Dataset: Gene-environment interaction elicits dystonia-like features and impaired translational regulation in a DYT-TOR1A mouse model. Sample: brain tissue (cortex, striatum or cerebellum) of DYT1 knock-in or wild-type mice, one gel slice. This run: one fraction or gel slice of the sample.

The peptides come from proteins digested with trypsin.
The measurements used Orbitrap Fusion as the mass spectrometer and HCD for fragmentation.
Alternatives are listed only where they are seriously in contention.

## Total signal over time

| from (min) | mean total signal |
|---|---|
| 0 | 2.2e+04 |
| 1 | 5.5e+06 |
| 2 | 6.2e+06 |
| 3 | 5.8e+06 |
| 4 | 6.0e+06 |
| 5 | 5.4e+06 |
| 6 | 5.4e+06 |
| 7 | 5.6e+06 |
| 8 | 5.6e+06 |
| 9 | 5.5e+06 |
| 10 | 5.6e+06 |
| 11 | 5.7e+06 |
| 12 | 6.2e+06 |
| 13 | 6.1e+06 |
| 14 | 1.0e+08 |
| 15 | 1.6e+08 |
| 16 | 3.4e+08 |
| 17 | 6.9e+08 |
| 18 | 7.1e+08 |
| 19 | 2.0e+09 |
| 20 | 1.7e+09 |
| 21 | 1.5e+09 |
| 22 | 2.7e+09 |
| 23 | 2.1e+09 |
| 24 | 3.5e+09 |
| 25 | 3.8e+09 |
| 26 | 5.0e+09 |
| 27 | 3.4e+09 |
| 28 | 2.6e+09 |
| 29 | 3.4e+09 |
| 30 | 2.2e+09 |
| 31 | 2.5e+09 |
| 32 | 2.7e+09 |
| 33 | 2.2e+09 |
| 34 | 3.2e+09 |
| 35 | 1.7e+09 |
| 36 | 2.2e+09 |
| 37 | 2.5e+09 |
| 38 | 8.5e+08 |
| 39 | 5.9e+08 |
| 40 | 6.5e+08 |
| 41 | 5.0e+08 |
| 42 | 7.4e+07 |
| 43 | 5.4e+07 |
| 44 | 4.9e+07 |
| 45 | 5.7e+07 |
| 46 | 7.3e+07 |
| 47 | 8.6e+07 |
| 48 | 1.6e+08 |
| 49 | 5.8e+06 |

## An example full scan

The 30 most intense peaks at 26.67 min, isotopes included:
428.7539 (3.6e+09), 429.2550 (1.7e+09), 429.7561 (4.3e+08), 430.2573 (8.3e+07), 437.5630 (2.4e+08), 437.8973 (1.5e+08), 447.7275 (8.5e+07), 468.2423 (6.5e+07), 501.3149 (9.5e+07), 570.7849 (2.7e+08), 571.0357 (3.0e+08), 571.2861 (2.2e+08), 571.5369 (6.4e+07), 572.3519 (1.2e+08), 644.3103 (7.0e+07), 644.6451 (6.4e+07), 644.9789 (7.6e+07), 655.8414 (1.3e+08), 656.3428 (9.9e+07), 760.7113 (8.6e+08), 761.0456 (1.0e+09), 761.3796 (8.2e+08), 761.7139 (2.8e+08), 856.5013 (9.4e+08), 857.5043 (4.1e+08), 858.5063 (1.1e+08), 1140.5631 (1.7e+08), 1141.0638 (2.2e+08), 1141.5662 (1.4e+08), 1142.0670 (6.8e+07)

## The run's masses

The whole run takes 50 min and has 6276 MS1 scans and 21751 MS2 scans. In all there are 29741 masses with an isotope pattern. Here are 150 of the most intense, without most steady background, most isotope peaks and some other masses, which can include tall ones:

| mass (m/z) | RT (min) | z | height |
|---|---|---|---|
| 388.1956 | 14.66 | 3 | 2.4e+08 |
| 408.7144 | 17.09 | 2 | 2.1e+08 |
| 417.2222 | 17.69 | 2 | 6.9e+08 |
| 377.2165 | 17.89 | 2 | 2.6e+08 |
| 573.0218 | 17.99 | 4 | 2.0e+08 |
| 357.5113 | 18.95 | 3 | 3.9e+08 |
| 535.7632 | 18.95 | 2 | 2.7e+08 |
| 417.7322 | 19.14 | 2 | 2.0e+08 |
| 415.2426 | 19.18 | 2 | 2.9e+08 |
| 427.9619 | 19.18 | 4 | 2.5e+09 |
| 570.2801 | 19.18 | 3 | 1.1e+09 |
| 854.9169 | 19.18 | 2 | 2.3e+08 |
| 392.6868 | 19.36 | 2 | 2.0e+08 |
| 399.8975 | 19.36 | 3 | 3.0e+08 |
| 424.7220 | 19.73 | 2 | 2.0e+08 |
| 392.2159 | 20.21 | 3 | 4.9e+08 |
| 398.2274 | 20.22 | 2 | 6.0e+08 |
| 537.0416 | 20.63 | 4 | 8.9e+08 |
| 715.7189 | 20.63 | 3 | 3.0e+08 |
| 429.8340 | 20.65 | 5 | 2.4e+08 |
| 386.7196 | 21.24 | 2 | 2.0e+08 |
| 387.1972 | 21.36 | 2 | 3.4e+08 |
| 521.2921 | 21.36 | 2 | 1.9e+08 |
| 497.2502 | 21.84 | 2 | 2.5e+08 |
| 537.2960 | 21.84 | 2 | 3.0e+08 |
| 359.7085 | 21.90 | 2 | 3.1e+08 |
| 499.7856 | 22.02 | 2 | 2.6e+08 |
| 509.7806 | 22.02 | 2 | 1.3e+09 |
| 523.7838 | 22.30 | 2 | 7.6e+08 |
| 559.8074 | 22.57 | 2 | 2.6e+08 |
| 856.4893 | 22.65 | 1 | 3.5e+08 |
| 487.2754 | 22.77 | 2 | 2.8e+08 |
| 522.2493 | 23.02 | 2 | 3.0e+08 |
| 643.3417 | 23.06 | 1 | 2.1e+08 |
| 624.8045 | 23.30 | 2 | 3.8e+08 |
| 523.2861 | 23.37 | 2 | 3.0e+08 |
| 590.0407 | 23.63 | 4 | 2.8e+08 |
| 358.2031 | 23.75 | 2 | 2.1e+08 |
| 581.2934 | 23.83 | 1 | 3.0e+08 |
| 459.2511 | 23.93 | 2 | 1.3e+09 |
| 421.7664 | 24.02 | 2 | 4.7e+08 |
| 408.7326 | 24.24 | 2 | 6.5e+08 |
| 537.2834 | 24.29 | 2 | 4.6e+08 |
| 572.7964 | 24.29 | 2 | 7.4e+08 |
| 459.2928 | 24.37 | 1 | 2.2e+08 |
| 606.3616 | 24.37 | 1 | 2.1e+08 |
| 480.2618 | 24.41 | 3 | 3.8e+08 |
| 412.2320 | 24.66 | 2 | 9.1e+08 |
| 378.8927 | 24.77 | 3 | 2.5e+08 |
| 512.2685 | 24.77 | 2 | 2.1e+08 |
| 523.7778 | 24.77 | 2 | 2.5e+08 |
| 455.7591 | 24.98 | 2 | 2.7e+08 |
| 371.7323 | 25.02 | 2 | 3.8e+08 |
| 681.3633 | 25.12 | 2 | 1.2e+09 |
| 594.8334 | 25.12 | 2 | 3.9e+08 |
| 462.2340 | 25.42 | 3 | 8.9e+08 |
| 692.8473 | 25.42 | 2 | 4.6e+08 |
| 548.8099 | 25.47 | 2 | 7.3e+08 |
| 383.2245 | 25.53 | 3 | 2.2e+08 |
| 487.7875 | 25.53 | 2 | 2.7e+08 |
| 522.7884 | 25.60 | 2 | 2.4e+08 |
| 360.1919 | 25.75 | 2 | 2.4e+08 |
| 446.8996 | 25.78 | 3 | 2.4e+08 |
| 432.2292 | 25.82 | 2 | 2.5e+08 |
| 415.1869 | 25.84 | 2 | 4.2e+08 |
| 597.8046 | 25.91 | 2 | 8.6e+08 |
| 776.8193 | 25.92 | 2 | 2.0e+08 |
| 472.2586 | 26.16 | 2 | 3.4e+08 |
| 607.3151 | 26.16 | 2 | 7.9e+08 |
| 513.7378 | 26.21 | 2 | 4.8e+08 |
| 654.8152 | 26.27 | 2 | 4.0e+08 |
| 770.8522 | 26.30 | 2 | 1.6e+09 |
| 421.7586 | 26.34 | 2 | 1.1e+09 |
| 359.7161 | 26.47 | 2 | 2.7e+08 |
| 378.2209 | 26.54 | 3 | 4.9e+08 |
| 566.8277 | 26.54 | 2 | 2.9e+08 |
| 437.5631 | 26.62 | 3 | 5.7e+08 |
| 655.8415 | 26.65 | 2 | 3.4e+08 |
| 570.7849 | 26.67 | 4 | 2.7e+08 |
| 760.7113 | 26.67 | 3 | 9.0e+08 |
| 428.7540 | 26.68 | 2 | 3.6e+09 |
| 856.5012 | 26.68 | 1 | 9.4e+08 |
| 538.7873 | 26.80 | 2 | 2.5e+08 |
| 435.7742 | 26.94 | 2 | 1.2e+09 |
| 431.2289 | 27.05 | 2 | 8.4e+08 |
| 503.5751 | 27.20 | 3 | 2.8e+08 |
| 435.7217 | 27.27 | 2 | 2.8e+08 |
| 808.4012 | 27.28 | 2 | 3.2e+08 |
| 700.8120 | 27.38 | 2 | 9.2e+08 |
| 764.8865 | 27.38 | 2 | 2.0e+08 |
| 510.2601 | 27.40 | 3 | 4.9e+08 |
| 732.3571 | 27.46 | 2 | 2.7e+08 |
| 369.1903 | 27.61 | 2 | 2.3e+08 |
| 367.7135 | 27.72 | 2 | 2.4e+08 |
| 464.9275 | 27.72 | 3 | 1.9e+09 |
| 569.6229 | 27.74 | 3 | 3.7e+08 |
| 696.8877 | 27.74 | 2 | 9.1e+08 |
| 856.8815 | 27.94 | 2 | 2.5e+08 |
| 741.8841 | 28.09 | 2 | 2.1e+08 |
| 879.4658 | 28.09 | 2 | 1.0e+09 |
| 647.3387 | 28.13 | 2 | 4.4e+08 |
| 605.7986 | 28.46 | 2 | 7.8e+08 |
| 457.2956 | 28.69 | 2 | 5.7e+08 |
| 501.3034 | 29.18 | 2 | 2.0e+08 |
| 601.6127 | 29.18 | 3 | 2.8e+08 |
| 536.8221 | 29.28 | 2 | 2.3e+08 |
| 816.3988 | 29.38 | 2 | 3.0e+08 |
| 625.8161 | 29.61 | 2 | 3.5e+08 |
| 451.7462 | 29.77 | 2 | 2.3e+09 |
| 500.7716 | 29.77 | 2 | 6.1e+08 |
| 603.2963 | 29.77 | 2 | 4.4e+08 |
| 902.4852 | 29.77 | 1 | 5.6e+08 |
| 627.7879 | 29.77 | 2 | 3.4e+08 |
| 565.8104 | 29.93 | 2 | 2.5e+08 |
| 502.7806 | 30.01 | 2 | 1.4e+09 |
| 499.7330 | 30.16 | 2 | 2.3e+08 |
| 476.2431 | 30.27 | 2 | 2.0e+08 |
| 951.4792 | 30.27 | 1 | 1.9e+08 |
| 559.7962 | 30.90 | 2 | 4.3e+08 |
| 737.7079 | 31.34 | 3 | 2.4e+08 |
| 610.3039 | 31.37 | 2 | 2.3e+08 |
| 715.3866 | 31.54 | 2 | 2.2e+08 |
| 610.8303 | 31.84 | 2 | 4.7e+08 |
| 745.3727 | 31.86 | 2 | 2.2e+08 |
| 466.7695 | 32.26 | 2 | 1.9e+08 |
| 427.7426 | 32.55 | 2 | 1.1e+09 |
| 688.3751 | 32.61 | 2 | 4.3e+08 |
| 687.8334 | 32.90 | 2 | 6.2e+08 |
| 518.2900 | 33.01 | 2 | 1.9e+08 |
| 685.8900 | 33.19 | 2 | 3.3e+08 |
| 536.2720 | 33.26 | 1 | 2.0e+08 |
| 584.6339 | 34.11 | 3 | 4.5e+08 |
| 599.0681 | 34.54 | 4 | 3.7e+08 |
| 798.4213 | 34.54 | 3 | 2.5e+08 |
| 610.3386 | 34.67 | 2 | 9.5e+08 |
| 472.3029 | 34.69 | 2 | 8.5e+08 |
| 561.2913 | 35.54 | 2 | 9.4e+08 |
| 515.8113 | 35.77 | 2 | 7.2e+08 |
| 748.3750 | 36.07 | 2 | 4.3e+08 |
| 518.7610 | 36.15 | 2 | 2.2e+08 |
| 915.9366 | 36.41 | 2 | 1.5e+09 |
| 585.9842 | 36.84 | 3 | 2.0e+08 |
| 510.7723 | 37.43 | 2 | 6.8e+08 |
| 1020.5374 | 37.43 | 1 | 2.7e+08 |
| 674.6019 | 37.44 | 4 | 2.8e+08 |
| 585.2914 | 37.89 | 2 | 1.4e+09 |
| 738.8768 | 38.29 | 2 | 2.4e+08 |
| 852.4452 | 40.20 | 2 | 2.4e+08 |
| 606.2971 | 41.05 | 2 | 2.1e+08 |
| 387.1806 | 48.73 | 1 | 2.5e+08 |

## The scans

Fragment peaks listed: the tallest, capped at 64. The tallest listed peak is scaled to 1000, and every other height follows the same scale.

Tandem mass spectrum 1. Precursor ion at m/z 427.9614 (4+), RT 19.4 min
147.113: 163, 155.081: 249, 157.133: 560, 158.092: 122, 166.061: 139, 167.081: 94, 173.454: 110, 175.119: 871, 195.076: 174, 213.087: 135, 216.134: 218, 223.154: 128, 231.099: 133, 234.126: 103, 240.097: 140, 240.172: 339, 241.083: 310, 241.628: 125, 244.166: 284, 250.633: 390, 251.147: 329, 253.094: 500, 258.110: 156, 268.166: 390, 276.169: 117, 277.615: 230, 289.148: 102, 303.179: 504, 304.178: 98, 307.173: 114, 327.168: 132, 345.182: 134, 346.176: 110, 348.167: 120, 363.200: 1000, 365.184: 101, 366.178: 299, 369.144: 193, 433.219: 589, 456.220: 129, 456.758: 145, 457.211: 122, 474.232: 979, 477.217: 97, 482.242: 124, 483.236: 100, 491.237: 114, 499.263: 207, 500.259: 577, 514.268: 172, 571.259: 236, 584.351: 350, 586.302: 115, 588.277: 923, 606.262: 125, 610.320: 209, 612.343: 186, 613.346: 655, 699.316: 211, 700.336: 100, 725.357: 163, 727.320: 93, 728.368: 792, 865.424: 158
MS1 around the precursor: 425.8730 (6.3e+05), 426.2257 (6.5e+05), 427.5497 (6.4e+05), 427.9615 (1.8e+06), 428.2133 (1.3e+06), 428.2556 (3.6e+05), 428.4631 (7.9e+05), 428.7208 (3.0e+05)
Peak annotations:
y1-NH3 158.092
y1 175.119
b2 216.134
y4-H2O 2+ 241.628
y4 2+ 250.633
y2 276.169
y7 3+ 289.148
y5 2+ 307.173
b3-H2O 327.168
b3 345.182
y3-NH3 346.176
y3 363.200
internal-LHD 366.178
y7 2+ 433.219
y4-H2O 482.242
y4-NH3 483.236
b8 2+ 491.237
y4 500.259
y5 613.346
y6 728.368
y7 865.424
Peptide call: SKEEQELHDIHSTR
Assignment confidence: 99%
Source protein: Neuronal membrane glycoprotein M6-a (Gpm6a, P35802)

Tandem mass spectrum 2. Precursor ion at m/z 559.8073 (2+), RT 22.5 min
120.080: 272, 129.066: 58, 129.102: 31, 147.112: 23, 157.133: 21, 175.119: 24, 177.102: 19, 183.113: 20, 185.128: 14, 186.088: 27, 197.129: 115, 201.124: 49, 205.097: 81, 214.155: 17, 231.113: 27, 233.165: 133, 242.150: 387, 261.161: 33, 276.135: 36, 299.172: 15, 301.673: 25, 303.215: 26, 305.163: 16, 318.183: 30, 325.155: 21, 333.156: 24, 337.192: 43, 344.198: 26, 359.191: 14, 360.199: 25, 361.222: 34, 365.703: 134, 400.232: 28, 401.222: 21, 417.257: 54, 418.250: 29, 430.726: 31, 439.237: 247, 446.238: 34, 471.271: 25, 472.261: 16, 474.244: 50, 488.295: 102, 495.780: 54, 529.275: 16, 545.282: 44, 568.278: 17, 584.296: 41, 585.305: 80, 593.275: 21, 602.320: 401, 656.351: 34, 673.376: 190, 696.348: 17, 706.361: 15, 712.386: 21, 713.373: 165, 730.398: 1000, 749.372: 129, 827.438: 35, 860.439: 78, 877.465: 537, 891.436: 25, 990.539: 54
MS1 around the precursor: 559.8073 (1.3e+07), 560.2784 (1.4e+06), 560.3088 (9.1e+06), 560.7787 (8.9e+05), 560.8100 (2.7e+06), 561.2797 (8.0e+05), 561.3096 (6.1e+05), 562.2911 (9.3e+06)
Peak annotations:
F immonium 120.080
b2 129.066
y1-H2O 129.102
y1 147.112
internal-AL-CO 157.133
internal-FG-CO 177.102
internal-AL 185.128
internal-AN 186.088
internal-FG 205.097
a3 214.155
internal-LF-CO 233.165
b3 242.150
internal-LF 261.161
internal-FGA 276.135
y5 2+ 301.673
y2 303.215
internal-LFG 318.183
y6 2+ 337.192
y7 2+ 365.703
y3-NH3 400.232
y3 417.257
y8-NH3 2+ 430.726
y8 2+ 439.237
b5 446.238
y4-NH3 471.271
y4 488.295
y9 2+ 495.780
y5-NH3 585.305
y6-NH3 656.351
y6 673.376
y7-NH3 713.373
y7 730.398
y8-NH3 860.439
y8 877.465
Peptide call: GALFGANANRK
Assignment confidence: 99%
Source protein: V-type proton ATPase subunit E 1 (Atp6v1e1, P50518)

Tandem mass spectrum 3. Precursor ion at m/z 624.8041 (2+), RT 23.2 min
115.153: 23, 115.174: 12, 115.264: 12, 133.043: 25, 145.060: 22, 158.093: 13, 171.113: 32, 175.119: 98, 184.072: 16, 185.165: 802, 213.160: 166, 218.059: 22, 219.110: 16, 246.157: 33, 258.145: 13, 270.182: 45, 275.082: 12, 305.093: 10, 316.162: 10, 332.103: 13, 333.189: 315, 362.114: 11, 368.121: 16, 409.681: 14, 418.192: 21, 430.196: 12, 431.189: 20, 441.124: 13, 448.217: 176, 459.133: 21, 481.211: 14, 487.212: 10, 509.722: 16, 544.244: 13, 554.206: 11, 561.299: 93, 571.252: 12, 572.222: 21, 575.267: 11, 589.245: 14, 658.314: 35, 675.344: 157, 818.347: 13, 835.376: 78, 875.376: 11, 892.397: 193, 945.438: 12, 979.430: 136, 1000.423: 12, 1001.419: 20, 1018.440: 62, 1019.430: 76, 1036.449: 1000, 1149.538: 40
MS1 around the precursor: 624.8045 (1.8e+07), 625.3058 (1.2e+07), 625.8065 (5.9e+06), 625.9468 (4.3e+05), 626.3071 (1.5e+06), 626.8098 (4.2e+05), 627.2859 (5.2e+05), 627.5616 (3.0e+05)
Peak annotations:
C(cam) immonium 133.043
internal-GS 145.060
y1-NH3 158.093
internal-IG 171.113
y1 175.119
a2 185.165
b2 213.160
internal-GC[Carbamidomethyl] 218.059
y2 246.157
internal-IGS 258.145
b3 270.182
internal-C[Carbamidomethyl]N 275.082
internal-SGC[Carbamidomethyl] 305.093
y3-NH3 316.162
internal-GC[Carbamidomethyl]N 332.103
y3 333.189
internal-GSGC[Carbamidomethyl] 362.114
y7-NH3 2+ 409.681
y7 2+ 418.192
internal-NLDS 430.196
y4-NH3 431.189
y4 448.217
y9-H2O 2+ 481.211
y10-H2O 2+ 509.722
y5 561.299
y11 2+ 575.267
y6-NH3 658.314
y6 675.344
y7-NH3 818.347
y7 835.376
y8-NH3 875.376
y8 892.397
y9 979.430
y10-H2O 1018.440
y10-NH3 1019.430
y10 1036.449
y11 1149.538
Peptide call: VIGSGC[Carbamidomethyl]NLDSAR
Assignment confidence: 99%
Source protein: L-lactate dehydrogenase A chain (Ldha, P06151) (or a close relative)

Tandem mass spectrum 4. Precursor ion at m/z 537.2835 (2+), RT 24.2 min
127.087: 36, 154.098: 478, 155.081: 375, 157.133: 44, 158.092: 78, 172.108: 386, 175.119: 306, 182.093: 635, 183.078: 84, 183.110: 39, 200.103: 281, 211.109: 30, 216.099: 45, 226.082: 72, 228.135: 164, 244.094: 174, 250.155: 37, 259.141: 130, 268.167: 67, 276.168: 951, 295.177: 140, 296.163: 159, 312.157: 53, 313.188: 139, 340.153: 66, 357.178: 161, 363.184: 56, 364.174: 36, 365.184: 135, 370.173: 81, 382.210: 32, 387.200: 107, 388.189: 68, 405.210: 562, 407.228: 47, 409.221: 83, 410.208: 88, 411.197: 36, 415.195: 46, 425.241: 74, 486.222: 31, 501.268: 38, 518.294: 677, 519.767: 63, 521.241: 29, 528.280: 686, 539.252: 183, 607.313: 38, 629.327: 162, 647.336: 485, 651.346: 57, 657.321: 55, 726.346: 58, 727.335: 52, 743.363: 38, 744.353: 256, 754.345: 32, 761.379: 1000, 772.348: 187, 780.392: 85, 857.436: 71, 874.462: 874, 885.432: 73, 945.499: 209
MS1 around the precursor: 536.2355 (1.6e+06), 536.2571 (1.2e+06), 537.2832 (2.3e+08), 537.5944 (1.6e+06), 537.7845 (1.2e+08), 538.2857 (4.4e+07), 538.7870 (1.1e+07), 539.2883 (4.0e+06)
Peak annotations:
y1-NH3 158.092
a2 172.108
y1 175.119
b2-H2O 182.093
b2-NH3 183.078
b2 200.103
internal-NE-CO 216.099
internal-NE-H2O 226.082
internal-LN 228.135
internal-NE 244.094
y2-NH3 259.141
y2 276.168
b3-H2O 295.177
b3-NH3 296.163
b3 313.188
internal-LNE 357.178
y3-H2O 387.200
y3 405.210
b4-H2O 409.221
b4-NH3 410.208
internal-NEIE 486.222
y4-NH3 501.268
y4 518.294
parent-H2O 2+ 528.280
b5-NH3 539.252
y5-H2O 629.327
y5 647.336
b6-H2O 651.346
y6-H2O 743.363
y6-NH3 744.353
y6 761.379
b7-H2O 780.392
y7-NH3 857.436
y7 874.462
y8 945.499
Peptide call: QALNEIETR
Assignment confidence: 99%
Source protein: Syntaxin-1B (Stx1b, P61264)

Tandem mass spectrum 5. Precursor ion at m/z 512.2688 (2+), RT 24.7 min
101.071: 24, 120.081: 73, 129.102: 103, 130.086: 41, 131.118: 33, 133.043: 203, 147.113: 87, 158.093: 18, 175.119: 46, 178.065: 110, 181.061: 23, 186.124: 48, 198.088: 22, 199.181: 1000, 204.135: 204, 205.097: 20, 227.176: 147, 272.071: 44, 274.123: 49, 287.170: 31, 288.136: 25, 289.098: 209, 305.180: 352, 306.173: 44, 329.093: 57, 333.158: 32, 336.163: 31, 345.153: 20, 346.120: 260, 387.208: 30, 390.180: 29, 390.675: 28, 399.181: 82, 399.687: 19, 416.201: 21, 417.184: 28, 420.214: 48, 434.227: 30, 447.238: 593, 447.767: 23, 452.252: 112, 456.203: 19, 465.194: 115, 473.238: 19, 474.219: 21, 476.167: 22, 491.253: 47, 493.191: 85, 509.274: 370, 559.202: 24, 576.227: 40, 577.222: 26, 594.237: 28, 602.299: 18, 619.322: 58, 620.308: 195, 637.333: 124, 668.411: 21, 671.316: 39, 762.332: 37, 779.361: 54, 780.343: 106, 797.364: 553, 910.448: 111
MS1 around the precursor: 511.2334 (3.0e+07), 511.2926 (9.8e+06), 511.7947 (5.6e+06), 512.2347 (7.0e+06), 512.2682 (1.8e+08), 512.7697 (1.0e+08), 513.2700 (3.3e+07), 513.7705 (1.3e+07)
Peak annotations:
Q immonium 101.071
F immonium 120.081
y1-H2O 129.102
y1-NH3 130.086
C(cam) immonium 133.043
y1 147.113
y2-H2O 186.124
a2 199.181
y2 204.135
internal-GF 205.097
b2 227.176
internal-IC[Carbamidomethyl] 274.123
y3-H2O 287.170
internal-C[Carbamidomethyl]Q 289.098
y3 305.180
internal-QGF 333.158
internal-C[Carbamidomethyl]QG 346.120
b3 387.208
y7-H2O 2+ 390.180
y7-NH3 2+ 390.675
y4 452.252
internal-C[Carbamidomethyl]QGF 493.191
y5 509.274
y6-H2O 619.322
y6-NH3 620.308
y6 637.333
y7-NH3 780.343
y7 797.364
y8 910.448
Peptide call: IIC[Carbamidomethyl]QGFTGK
Assignment confidence: 99%
Source protein: Succinate--CoA ligase [ADP/GDP-forming] subunit alpha, mitochondrial (Suclg1, Q9WUM5)

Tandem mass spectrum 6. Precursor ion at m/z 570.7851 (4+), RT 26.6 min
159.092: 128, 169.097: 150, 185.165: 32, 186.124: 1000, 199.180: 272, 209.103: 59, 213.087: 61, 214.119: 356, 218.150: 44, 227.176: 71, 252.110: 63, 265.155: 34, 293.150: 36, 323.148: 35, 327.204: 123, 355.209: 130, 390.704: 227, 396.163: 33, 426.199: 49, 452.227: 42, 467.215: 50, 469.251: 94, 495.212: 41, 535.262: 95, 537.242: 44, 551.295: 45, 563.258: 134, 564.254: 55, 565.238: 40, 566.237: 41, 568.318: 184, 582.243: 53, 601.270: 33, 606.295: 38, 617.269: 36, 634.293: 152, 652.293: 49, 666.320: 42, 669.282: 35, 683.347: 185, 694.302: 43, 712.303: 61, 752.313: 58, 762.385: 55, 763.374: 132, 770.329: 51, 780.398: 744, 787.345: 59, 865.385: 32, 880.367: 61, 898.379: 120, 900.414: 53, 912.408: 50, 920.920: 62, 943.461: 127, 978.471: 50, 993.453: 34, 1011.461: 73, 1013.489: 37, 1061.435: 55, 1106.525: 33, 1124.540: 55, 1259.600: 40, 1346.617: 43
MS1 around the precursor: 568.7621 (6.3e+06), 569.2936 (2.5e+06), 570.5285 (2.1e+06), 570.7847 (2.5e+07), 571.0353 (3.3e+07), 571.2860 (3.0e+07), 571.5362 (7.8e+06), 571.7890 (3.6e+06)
Peak annotations:
W immonium 159.092
a2 186.124
internal-II-CO 199.180
internal-HA 209.103
internal-PD 213.087
b2 214.119
y2 218.150
internal-II 227.176
internal-NH 252.110
internal-NHA 323.148
b3 327.204
y3 355.209
y7 2+ 390.704
internal-GNHS 396.163
internal-PDVN 426.199
y4-NH3 452.227
y4 469.251
internal-WGNH 495.212
y5-NH3 551.295
internal-PDVNH 563.258
y5 568.318
internal-PDVNHA 634.293
y6-NH3 666.320
y6 683.347
y7-H2O 762.385
y7-NH3 763.374
y7 780.398
y16-NH3 2+ 912.408
y16 2+ 920.920
y8 943.461
y11 1259.600
Peptide call: NVIIWGNHSSTQYPDVNHAK
Assignment confidence: 99%
Source protein: Malate dehydrogenase, cytoplasmic (Mdh1, P14152)

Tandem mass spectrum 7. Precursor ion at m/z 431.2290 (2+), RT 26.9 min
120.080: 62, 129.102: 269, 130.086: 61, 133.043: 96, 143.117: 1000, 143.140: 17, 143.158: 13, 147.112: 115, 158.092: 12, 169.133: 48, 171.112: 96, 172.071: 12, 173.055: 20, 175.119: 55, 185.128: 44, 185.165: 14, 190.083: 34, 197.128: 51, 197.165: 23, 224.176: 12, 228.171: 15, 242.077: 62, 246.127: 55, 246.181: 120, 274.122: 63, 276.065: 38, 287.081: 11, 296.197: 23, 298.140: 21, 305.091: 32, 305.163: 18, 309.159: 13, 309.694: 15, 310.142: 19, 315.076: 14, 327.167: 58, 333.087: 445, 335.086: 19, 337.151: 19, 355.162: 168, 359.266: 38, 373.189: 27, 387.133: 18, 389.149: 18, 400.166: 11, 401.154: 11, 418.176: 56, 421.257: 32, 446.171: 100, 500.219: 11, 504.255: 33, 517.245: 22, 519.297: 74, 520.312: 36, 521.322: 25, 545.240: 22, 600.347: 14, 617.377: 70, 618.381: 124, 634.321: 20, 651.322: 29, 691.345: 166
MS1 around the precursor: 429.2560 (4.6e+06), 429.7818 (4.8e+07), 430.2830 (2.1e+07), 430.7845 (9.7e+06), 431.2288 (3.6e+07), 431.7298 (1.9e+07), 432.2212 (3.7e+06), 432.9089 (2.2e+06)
Peak annotations:
y1-H2O 129.102
y1-NH3 130.086
C(cam) immonium 133.043
a2 143.117
y1 147.112
b2 171.112
y2-H2O 228.171
y2 246.181
internal-GDC[Carbamidomethyl] 333.087
y3 359.266
internal-C[Carbamidomethyl]LV 373.189
internal-DC[Carbamidomethyl]L 389.149
internal-LGDC[Carbamidomethyl] 446.171
y4 519.297
y5 634.321
y6 691.345
Peptide call: GLGDC[Carbamidomethyl]LVK
Assignment confidence: 99%
Source protein: ADP/ATP translocase 2 (Slc25a5, P51881)

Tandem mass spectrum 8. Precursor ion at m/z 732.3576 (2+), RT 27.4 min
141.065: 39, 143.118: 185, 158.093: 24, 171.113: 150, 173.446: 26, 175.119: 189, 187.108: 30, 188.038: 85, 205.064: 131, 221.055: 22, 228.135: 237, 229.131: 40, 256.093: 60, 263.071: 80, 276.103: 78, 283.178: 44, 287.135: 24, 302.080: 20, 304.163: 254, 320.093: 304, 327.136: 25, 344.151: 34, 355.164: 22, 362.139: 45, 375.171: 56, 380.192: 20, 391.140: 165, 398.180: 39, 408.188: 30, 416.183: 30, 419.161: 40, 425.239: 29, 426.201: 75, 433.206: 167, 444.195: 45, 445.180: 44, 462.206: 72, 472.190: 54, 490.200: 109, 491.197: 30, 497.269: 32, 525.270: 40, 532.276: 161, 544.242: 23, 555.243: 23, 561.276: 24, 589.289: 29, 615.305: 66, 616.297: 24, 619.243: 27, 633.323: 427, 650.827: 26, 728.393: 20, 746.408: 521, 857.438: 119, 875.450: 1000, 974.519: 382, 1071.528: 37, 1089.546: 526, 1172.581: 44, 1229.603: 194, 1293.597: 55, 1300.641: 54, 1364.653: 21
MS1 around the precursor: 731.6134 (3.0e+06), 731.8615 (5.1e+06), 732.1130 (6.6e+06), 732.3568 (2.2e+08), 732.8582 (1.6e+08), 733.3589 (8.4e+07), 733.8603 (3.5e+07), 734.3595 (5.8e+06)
Peak annotations:
a2 143.118
y1-NH3 158.093
b2 171.113
y1 175.119
internal-GM[Oxidation] 205.064
b3 228.135
internal-M[Oxidation]D 263.071
internal-AGM[Oxidation] 276.103
y2-NH3 287.135
y2 304.163
internal-GM[Oxidation]D 320.093
internal-M[Oxidation]DV 362.139
b4 375.171
y3-NH3 416.183
internal-GM[Oxidation]DV 419.161
b5-CH4SO 426.201
y3 433.206
a5 462.206
b5-H2O 472.190
b5 490.200
b6-CH4SO 525.270
y4 532.276
y5-NH3 616.297
y5 633.323
y6-H2O 728.393
y6 746.408
y7-H2O 857.438
y7 875.450
y8 974.519
y9-H2O 1071.528
y9 1089.546
y10-CH4SO 1172.581
y11-CH4SO 1229.603
y11 1293.597
y12-CH4SO 1300.641
y12 1364.653
Peptide call: VAGM[Oxidation]DVELTVEER
Assignment confidence: 99%
Source protein: 14-3-3 protein epsilon (Ywhae, P62259)

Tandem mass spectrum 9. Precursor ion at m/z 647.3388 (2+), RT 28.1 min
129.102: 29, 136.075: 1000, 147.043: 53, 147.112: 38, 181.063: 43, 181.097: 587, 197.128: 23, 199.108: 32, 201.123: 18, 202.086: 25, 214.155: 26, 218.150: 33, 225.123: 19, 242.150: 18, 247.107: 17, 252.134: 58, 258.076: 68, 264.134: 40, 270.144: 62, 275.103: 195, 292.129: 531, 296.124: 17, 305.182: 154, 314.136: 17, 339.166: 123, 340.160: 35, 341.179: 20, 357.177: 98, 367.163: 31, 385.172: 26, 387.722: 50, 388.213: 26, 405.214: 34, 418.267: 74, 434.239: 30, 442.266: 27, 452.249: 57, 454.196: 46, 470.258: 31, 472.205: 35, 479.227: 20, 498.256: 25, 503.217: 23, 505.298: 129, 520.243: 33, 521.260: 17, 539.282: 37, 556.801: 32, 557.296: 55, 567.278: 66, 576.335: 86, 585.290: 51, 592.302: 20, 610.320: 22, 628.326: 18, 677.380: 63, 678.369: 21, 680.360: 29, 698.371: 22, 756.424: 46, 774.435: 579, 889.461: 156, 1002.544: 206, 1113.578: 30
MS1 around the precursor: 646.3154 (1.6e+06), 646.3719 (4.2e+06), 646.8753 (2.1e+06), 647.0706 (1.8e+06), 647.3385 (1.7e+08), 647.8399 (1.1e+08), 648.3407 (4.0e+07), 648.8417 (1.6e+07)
Peak annotations:
y1-H2O 129.102
Y immonium 136.075
y1 147.112
internal-PT-H2O 181.097
internal-PT 199.108
y2-NH3 201.123
internal-QL-CO 214.155
y2 218.150
internal-QL 242.150
internal-PTA-H2O 252.134
a2 264.134
internal-PTA 270.144
b2-NH3 275.103
b2 292.129
internal-DPT-H2O 296.124
y3 305.182
internal-DPT 314.136
internal-QLD 357.177
internal-DPTA 385.172
y8 2+ 387.722
b3 405.214
y4 418.267
internal-PTASI 470.258
b4-NH3 503.217
y5 505.298
b4 520.243
y11-H2O 2+ 556.801
y11-NH3 2+ 557.296
y6 576.335
y7 677.380
y8-H2O 756.424
y8 774.435
y9 889.461
y10 1002.544
y11-NH3 1113.578
Peptide call: YQLDPTASISAK
Assignment confidence: 99%
Source protein: Non-selective voltage-gated ion channel VDAC2 (Vdac2, Q60930)

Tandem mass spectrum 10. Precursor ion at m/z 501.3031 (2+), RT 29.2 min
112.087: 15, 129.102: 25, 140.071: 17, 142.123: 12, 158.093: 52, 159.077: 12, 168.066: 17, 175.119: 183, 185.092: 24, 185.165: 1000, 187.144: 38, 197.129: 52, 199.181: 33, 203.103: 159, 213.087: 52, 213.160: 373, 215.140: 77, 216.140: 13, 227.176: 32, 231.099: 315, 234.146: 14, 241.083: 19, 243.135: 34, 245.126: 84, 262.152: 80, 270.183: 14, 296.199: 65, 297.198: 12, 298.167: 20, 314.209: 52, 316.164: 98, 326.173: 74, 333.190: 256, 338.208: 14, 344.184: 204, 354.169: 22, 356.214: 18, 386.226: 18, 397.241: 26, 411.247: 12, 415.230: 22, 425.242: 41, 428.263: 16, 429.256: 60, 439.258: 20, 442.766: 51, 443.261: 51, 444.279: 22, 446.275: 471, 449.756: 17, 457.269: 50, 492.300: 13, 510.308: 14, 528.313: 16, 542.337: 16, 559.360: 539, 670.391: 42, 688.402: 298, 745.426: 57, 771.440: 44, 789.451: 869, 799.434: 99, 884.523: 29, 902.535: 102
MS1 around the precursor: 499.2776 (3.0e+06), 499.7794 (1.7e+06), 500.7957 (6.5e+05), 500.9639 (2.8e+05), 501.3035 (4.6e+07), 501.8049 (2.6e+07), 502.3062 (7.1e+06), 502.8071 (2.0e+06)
Peak annotations:
R-NH3 immonium 112.087
y1-NH3 158.093
internal-AS 159.077
y1 175.119
a2 185.165
internal-LT-CO 187.144
internal-LT-H2O 197.129
internal-II-CO 199.181
internal-TE-CO 203.103
internal-TE-H2O 213.087
b2 213.160
internal-LT 215.140
internal-II 227.176
internal-TE 231.099
internal-EI 243.135
y2-NH3 245.126
y2 262.152
b3-H2O 296.199
b3 314.209
y3-NH3 316.164
internal-LTE-H2O 326.173
y3 333.190
internal-LTE 344.184
y7-H2O 2+ 386.226
b4-H2O 425.242
y4-H2O 428.263
y8-H2O 2+ 442.766
y8-NH3 2+ 443.261
y4 446.275
internal-LTEI 457.269
parent-H2O 2+ 492.300
y5-NH3 542.337
y5 559.360
y6-H2O 670.391
y6 688.402
y7-H2O 771.440
y7 789.451
y8-H2O 884.523
y8 902.535
Peptide call: VLTEIIASR
Assignment confidence: 99%
Source protein: Annexin A5 (Anxa5, P48036)

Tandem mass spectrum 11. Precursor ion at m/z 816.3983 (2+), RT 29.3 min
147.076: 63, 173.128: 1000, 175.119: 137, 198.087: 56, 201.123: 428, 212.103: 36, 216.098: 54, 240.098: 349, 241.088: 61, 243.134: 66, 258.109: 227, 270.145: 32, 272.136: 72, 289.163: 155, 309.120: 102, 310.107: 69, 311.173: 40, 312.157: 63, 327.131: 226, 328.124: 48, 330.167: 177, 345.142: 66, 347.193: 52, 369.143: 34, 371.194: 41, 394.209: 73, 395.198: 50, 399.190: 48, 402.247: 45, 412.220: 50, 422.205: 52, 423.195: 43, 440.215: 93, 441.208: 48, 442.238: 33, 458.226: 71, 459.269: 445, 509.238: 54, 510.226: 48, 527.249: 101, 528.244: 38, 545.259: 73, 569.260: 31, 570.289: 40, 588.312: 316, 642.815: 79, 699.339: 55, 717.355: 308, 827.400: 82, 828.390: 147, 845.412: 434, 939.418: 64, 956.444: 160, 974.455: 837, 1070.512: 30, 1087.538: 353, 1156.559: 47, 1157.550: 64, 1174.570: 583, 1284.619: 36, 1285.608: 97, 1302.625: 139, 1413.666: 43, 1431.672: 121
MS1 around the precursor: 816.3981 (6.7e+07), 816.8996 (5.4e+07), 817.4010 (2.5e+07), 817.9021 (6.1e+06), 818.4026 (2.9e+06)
Peak annotations:
a2 173.128
y1 175.119
internal-QS-H2O 198.087
b2 201.123
internal-QS 216.098
internal-EQ-H2O 240.098
internal-IE 243.134
internal-EQ 258.109
y2-NH3 272.136
y2 289.163
b3-H2O 312.157
internal-EQS-H2O 327.131
b3 330.167
internal-EQS 345.142
internal-IEQ 371.194
y3 402.247
b4-H2O 440.215
y4-NH3 442.238
b4 458.226
y4 459.269
b5-H2O 527.249
b5 545.259
y5 588.312
y11-H2O 2+ 642.815
y6-H2O 699.339
y6 717.355
y7-H2O 827.400
y7-NH3 828.390
y7 845.412
y8-H2O 956.444
y8 974.455
y9-NH3 1070.512
y9 1087.538
y10-H2O 1156.559
y10-NH3 1157.550
y10 1174.570
y11-H2O 1284.619
y11-NH3 1285.608
y11 1302.625
y12-H2O 1413.666
y12 1431.672
Peptide call: SIEQSIEQEEGLNR
Assignment confidence: 99%
Source protein: Syntaxin-1A (Stx1a, O35526)

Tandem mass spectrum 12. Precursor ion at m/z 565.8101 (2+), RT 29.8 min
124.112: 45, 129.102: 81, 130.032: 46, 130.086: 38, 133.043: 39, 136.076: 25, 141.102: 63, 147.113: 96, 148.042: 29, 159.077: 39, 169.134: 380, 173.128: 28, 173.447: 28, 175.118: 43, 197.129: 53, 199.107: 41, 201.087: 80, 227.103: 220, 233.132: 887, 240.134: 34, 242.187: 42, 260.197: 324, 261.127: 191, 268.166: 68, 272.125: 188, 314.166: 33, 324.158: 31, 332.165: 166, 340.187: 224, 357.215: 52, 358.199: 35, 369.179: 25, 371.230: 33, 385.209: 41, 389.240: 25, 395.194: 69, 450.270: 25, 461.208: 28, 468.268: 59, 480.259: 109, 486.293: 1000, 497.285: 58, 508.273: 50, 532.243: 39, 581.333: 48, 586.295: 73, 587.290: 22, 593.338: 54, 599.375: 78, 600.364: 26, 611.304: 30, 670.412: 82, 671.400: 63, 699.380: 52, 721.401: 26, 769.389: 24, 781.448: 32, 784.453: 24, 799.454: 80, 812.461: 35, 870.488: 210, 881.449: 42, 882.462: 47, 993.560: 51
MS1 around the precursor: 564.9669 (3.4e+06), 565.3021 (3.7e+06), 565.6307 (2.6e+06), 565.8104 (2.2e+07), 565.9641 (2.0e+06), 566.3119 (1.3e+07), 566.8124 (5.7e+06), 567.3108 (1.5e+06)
Peak annotations:
y1-H2O 129.102
y1-NH3 130.086
y1 147.113
b2-CH4SO 197.129
internal-PE-CO 199.107
internal-AE 201.087
internal-PE 227.103
a2 233.132
y2-H2O 242.187
y2 260.197
b2 261.127
b3-CH4SO 268.166
internal-AEA 272.125
b3 332.165
internal-IPE 340.187
y3-H2O 371.230
internal-IAEA 385.209
y3 389.240
b4 461.208
y4 486.293
b5 532.243
b6-CH4SO 581.333
y5 599.375
y6 670.412
y7-H2O 781.448
y7 799.454
y8 870.488
Peptide call: M[Oxidation]IAEAIPELK
Assignment confidence: 99%
Source protein: Malate dehydrogenase, mitochondrial (Mdh2, P08249)

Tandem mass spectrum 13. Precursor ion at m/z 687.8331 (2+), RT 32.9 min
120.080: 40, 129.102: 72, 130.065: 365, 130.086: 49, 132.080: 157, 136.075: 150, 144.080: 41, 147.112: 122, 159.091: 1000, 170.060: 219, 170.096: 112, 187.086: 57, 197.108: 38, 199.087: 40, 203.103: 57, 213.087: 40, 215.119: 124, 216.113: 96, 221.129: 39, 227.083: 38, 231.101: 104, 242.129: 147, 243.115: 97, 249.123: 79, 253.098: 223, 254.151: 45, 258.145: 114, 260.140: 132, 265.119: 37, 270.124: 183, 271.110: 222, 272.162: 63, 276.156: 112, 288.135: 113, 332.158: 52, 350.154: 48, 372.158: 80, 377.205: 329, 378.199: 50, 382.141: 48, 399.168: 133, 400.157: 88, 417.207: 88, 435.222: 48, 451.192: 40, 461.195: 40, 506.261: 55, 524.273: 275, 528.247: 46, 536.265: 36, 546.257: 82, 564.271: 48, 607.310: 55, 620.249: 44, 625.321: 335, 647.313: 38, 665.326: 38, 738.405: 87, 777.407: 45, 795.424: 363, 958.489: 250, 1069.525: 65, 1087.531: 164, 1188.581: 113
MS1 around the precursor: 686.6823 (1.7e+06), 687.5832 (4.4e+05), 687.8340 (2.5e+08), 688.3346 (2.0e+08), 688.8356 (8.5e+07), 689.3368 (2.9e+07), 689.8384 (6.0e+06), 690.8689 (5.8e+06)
Peak annotations:
F immonium 120.080
y1-H2O 129.102
y1-NH3 130.086
Y immonium 136.075
y1 147.112
W immonium 159.091
internal-TF-CO 221.129
internal-TF 249.123
internal-GLT-H2O 254.151
y2-H2O 258.145
a2 260.140
b2-H2O 270.124
internal-GLT 272.162
y2 276.156
b2 288.135
y3 377.205
b3-H2O 399.168
internal-YGLT 435.222
y4-H2O 506.261
y4 524.273
y5-H2O 607.310
y5 625.321
y6 738.405
y7 795.424
y8 958.489
y9-H2O 1069.525
y9 1087.531
y10 1188.581
Peptide call: WTEYGLTFTEK
Assignment confidence: 99%
Source protein: Non-selective voltage-gated ion channel VDAC1 (Vdac1, Q60932)

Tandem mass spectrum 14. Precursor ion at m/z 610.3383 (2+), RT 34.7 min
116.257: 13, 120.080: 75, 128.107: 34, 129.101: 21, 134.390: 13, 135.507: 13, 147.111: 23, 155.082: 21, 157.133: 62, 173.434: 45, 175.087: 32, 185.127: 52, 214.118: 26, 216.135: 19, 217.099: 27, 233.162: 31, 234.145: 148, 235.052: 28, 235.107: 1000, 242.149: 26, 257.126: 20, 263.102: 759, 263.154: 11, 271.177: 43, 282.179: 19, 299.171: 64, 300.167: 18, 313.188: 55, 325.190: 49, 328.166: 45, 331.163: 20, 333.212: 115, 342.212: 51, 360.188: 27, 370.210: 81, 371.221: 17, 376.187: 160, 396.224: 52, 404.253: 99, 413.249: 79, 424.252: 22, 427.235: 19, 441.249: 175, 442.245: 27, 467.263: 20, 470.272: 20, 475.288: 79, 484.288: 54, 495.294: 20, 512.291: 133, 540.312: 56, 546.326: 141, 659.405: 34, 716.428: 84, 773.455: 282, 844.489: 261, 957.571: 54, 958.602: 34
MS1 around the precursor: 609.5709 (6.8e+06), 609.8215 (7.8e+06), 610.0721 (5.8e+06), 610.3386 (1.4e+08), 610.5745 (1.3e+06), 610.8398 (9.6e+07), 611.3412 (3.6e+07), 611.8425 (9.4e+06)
Peak annotations:
F immonium 120.080
y1-H2O 129.101
y1 147.111
internal-LA-CO 157.133
internal-LA 185.127
internal-AAA 214.118
y2-H2O 216.135
y2 234.145
a2 235.107
internal-LAG 242.149
b2 263.102
internal-LAGG 299.171
internal-GIAA 313.188
y3 333.212
b3 376.187
y4 404.253
y5 475.288
y6 546.326
y7 659.405
y8 716.428
y9 773.455
y10 844.489
y11 957.571
Peptide call: DFLAGGIAAAVSK
Assignment confidence: 99%
Source protein: ADP/ATP translocase 1 (Slc25a4, P48962)

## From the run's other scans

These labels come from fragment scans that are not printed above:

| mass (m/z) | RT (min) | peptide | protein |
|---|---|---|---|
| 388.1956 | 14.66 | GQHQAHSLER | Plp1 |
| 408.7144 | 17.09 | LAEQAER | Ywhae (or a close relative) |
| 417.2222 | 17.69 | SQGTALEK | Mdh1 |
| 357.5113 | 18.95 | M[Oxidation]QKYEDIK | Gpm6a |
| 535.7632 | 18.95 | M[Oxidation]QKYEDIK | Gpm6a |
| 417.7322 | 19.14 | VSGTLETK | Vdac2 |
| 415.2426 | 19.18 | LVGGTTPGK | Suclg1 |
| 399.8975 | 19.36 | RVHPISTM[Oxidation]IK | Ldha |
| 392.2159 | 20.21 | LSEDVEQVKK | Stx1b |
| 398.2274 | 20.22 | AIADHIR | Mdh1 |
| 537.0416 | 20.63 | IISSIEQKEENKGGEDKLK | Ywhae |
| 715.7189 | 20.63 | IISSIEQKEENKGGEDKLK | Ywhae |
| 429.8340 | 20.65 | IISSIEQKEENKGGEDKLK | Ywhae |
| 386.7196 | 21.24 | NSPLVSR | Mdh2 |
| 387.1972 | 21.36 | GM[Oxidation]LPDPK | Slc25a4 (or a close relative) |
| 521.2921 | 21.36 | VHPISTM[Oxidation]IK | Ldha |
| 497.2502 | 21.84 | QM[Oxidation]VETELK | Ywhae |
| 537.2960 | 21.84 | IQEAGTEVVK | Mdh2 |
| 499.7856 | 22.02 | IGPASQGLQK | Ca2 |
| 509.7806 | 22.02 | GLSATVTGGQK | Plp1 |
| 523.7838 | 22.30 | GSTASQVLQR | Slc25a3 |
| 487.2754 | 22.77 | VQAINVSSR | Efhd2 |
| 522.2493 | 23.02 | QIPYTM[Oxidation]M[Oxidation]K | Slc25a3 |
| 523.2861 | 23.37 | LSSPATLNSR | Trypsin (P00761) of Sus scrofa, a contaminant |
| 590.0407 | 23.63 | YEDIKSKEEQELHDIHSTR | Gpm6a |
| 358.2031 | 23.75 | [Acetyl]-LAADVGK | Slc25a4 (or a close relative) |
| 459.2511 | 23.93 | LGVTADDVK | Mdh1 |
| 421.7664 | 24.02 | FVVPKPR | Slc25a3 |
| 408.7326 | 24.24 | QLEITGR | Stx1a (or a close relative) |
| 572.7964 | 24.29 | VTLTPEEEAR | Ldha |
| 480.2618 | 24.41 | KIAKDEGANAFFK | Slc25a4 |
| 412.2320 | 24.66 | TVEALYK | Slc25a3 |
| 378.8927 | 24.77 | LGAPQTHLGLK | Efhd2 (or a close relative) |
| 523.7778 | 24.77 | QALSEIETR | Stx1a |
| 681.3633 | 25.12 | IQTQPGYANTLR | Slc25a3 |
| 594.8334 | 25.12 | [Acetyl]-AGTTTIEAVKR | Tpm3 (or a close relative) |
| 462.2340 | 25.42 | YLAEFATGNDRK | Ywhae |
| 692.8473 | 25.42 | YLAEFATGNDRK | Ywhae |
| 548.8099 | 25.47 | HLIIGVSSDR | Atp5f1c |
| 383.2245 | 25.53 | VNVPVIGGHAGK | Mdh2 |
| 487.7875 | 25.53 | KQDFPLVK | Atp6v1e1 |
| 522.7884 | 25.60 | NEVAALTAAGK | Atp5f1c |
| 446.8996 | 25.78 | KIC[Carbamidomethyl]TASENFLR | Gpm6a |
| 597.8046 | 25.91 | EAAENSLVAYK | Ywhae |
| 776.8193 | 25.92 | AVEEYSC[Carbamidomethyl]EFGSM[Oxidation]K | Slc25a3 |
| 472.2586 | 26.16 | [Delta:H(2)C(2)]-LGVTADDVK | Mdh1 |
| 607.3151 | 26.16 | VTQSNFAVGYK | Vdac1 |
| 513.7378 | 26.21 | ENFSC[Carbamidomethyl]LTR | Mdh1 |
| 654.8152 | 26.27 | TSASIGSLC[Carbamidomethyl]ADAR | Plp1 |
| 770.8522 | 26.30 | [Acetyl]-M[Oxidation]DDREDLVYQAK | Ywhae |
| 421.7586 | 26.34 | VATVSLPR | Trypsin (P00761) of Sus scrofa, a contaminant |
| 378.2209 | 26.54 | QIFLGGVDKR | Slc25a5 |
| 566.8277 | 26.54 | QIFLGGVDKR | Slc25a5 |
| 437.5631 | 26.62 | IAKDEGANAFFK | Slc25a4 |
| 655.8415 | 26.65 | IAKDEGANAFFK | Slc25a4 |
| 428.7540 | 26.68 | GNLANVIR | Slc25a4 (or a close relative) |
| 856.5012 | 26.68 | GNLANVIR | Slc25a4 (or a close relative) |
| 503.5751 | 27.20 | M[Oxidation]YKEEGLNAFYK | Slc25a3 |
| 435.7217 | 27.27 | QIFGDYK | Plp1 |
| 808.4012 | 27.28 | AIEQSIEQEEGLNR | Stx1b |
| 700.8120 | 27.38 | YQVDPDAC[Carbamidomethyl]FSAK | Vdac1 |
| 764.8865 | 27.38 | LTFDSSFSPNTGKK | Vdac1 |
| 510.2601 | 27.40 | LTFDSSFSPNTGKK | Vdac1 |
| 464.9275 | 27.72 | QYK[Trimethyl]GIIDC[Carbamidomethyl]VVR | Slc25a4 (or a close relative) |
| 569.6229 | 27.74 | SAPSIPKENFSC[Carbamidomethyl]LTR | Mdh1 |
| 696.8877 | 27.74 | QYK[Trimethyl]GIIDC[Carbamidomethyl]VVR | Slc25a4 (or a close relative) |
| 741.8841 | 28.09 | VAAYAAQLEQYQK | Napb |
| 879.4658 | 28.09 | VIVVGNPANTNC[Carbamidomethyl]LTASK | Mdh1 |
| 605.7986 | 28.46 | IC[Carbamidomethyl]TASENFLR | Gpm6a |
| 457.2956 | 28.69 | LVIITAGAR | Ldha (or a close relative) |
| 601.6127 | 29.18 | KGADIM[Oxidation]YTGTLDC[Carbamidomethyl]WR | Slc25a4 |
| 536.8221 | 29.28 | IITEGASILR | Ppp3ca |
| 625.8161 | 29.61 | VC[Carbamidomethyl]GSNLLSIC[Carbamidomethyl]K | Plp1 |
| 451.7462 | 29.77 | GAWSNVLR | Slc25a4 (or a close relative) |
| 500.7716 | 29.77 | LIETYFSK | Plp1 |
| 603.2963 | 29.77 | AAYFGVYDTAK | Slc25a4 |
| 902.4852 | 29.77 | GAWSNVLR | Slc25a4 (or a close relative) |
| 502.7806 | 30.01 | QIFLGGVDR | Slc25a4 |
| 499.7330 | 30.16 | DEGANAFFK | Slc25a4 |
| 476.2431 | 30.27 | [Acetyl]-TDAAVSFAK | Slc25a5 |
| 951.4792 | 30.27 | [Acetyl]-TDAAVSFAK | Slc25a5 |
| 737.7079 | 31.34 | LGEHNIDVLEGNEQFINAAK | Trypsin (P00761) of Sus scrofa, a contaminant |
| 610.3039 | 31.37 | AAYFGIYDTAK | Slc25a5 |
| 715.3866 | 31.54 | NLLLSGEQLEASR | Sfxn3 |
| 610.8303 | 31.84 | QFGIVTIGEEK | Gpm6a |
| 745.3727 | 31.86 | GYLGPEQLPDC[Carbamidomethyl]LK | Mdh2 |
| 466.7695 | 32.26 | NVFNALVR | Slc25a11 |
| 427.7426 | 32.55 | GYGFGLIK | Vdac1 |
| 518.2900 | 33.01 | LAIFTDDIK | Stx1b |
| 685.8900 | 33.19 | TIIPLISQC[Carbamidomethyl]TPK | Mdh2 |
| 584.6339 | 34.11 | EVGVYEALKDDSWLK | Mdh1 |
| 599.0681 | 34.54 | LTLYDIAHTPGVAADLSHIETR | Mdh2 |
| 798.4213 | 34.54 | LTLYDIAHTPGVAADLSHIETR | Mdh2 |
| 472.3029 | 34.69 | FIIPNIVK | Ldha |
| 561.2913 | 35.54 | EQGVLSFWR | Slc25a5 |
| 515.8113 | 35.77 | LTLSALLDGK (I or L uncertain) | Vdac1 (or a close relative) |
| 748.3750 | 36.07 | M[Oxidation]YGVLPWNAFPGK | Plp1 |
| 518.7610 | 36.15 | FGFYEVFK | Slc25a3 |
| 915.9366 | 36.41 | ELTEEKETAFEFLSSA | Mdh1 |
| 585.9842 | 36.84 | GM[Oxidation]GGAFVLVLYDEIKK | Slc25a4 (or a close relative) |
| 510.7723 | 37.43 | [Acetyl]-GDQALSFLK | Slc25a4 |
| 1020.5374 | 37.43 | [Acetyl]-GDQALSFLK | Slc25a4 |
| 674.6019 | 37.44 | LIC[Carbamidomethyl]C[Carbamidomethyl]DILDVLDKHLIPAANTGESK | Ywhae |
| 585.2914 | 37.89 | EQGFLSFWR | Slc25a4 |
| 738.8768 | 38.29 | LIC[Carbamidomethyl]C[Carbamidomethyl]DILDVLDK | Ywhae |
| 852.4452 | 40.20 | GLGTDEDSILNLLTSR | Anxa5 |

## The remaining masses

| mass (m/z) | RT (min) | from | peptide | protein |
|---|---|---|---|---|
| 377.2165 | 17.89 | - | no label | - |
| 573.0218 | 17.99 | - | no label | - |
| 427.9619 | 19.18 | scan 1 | SKEEQELHDIHSTR | Gpm6a |
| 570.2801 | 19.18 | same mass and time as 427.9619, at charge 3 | SKEEQELHDIHSTR | Gpm6a |
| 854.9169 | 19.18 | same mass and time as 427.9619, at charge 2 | SKEEQELHDIHSTR | Gpm6a |
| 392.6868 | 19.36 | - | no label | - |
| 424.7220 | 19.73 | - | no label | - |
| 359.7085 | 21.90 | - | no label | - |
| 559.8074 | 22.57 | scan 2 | GALFGANANRK | Atp6v1e1 |
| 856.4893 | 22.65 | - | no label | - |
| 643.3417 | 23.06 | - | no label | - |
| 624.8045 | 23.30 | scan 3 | VIGSGC[Carbamidomethyl]NLDSAR | Ldha (or a close relative) |
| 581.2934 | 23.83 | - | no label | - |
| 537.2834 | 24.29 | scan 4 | QALNEIETR | Stx1b |
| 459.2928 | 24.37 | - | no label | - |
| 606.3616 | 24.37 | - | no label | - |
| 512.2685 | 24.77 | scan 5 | IIC[Carbamidomethyl]QGFTGK | Suclg1 |
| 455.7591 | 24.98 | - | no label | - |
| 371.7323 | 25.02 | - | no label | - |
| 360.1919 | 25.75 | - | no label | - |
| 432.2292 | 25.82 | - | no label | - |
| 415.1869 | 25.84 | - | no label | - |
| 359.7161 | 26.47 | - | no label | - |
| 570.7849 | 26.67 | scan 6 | NVIIWGNHSSTQYPDVNHAK | Mdh1 |
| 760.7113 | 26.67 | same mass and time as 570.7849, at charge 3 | NVIIWGNHSSTQYPDVNHAK | Mdh1 |
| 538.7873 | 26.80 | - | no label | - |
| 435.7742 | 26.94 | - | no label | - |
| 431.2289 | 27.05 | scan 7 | GLGDC[Carbamidomethyl]LVK | Slc25a5 |
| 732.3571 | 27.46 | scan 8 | VAGM[Oxidation]DVELTVEER | Ywhae |
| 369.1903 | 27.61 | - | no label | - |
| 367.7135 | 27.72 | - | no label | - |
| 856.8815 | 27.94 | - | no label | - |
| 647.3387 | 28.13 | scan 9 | YQLDPTASISAK | Vdac2 |
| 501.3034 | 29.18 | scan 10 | VLTEIIASR | Anxa5 |
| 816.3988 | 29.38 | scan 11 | SIEQSIEQEEGLNR | Stx1a |
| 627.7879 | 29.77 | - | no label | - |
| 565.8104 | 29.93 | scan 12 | M[Oxidation]IAEAIPELK | Mdh2 |
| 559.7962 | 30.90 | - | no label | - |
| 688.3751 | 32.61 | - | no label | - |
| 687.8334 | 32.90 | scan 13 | WTEYGLTFTEK | Vdac1 |
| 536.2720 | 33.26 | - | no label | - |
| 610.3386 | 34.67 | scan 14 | DFLAGGIAAAVSK | Slc25a4 |
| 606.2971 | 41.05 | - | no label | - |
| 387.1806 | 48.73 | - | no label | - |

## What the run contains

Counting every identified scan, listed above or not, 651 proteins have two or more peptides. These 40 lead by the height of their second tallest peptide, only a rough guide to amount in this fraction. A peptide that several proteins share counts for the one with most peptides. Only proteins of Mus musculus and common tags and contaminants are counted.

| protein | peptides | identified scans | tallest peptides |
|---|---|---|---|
| ADP/ATP translocase 1 (Slc25a4, P48962) | 43 | 147 | 4.2e+09 3.6e+09 2.9e+09 |
| Malate dehydrogenase, cytoplasmic (Mdh1, P14152) | 23 | 97 | 2.8e+09 1.5e+09 1.3e+09 |
| Non-selective voltage-gated ion channel VDAC1 (Vdac1, Q60932) | 31 | 104 | 1.1e+09 9.2e+08 7.9e+08 |
| Solute carrier family 25 member 3 (Slc25a3, Q8VEM8) | 26 | 92 | 1.2e+09 9.1e+08 8.7e+08 |
| 14-3-3 protein epsilon (Ywhae, P62259) | 33 | 161 | 1.6e+09 8.9e+08 8.6e+08 |
| ADP/ATP translocase 2 (Slc25a5, P51881) | 20 | 63 | 9.4e+08 8.7e+08 8.4e+08 |
| Neuronal membrane glycoprotein M6-a (Gpm6a, P35802) | 17 | 82 | 2.5e+09 7.8e+08 4.7e+08 |
| L-lactate dehydrogenase A chain (Ldha, P06151) | 26 | 74 | 8.5e+08 7.4e+08 5.7e+08 |
| Myelin proteolipid protein (Plp1, P60202) | 13 | 37 | 1.3e+09 6.1e+08 4.3e+08 |
| Syntaxin-1B (Stx1b, P61264) | 25 | 102 | 9.9e+08 4.9e+08 4.6e+08 |
| Malate dehydrogenase, mitochondrial (Mdh2, P08249) | 25 | 76 | 3.7e+08 3.3e+08 3.0e+08 |
| ATP synthase F(1) complex subunit gamma, mitochondrial (Atp5f1c, Q91VR2) | 21 | 59 | 7.3e+08 3.3e+08 2.4e+08 |
| Syntaxin-1A (Stx1a, O35526) | 33 | 99 | 6.5e+08 3.0e+08 2.5e+08 |
| Trypsin (P00761, Sus scrofa), a common contaminant | 5 | 20 | 1.1e+09 3.0e+08 2.4e+08 |
| Non-selective voltage-gated ion channel VDAC2 (Vdac2, Q60930) | 18 | 57 | 4.4e+08 2.9e+08 2.0e+08 |
| V-type proton ATPase subunit E 1 (Atp6v1e1, P50518) | 25 | 67 | 3.4e+08 2.7e+08 2.6e+08 |
| EF-hand domain-containing protein D2 (Efhd2, Q9D8Y0) | 23 | 66 | 2.8e+08 2.5e+08 1.3e+08 |
| Beta-soluble NSF attachment protein (Napb, P28663) | 31 | 115 | 4.8e+08 2.1e+08 1.8e+08 |
| Succinate--CoA ligase [ADP/GDP-forming] subunit alpha, mitochondrial (Suclg1, Q9WUM5) | 15 | 45 | 2.9e+08 2.1e+08 1.6e+08 |
| Annexin A5 (Anxa5, P48036) | 28 | 59 | 2.4e+08 2.0e+08 1.6e+08 |
| Carbonic anhydrase 2 (Ca2, P00920) | 16 | 48 | 2.6e+08 1.8e+08 1.6e+08 |
| Phosphatidylinositol transfer protein alpha isoform (Pitpna, P53810) | 34 | 65 | 1.9e+08 1.7e+08 6.4e+07 |
| Prohibitin 1 (Phb1, P67778) | 18 | 44 | 2.0e+08 1.6e+08 1.3e+08 |
| Isoform 2 of Tropomyosin alpha-3 chain (Tpm3, P21107-2) (or a close relative) | 48 | 110 | 3.9e+08 1.4e+08 1.2e+08 |
| Carbonyl reductase [NADPH] 1 (Cbr1, P48758) | 27 | 52 | 1.7e+08 1.4e+08 1.0e+08 |
| Protein phosphatase 3 catalytic subunit alpha (Ppp3ca, P63328) | 23 | 46 | 2.3e+08 1.4e+08 8.3e+07 |
| NADH dehydrogenase [ubiquinone] 1 alpha subcomplex subunit 9, mitochondrial (Ndufa9, Q9DC69) | 25 | 65 | 1.5e+08 1.3e+08 1.1e+08 |
| Sideroflexin-3 (Sfxn3, Q91V61) | 19 | 59 | 2.2e+08 1.3e+08 1.3e+08 |
| Prohibitin-2 (Phb2, O35129) | 23 | 58 | 1.5e+08 1.3e+08 1.2e+08 |
| Actin-related protein 2/3 complex subunit 2 (Arpc2, Q9CVB6) | 26 | 66 | 1.9e+08 1.2e+08 8.9e+07 |
| Non-selective voltage-gated ion channel VDAC3 (Vdac3, Q60931) | 21 | 48 | 1.4e+08 1.2e+08 1.2e+08 |
| S-formylglutathione hydrolase (Esd, Q9R0P3) | 17 | 43 | 5.0e+08 1.2e+08 8.2e+07 |
| Isoform 4 of Myelin basic protein (Mbp, P04370-4) | 11 | 29 | 1.5e+08 1.2e+08 8.9e+07 |
| Clathrin light chain B (Cltb, Q6IRU5) | 14 | 31 | 1.2e+08 1.1e+08 5.7e+07 |
| Microtubule-associated protein 1B (Map1b, P14873) | 16 | 24 | 1.3e+08 1.1e+08 1.0e+08 |
| F-actin-capping protein subunit beta (Capzb, P47757) | 26 | 62 | 1.7e+08 1.0e+08 7.4e+07 |
| Acidic leucine-rich nuclear phosphoprotein 32 family member A (Anp32a, O35381) | 19 | 41 | 1.0e+08 1.0e+08 8.8e+07 |
| Histone H1.2 (H1-2, P15864) | 14 | 25 | 1.9e+08 9.7e+07 6.2e+07 |
| Alpha-soluble NSF attachment protein (Napa, Q9DB05) | 23 | 58 | 9.7e+07 9.2e+07 8.7e+07 |
| Ubiquitin thioesterase OTUB1 (Otub1, Q7TQI3) | 18 | 39 | 1.7e+08 9.2e+07 7.7e+07 |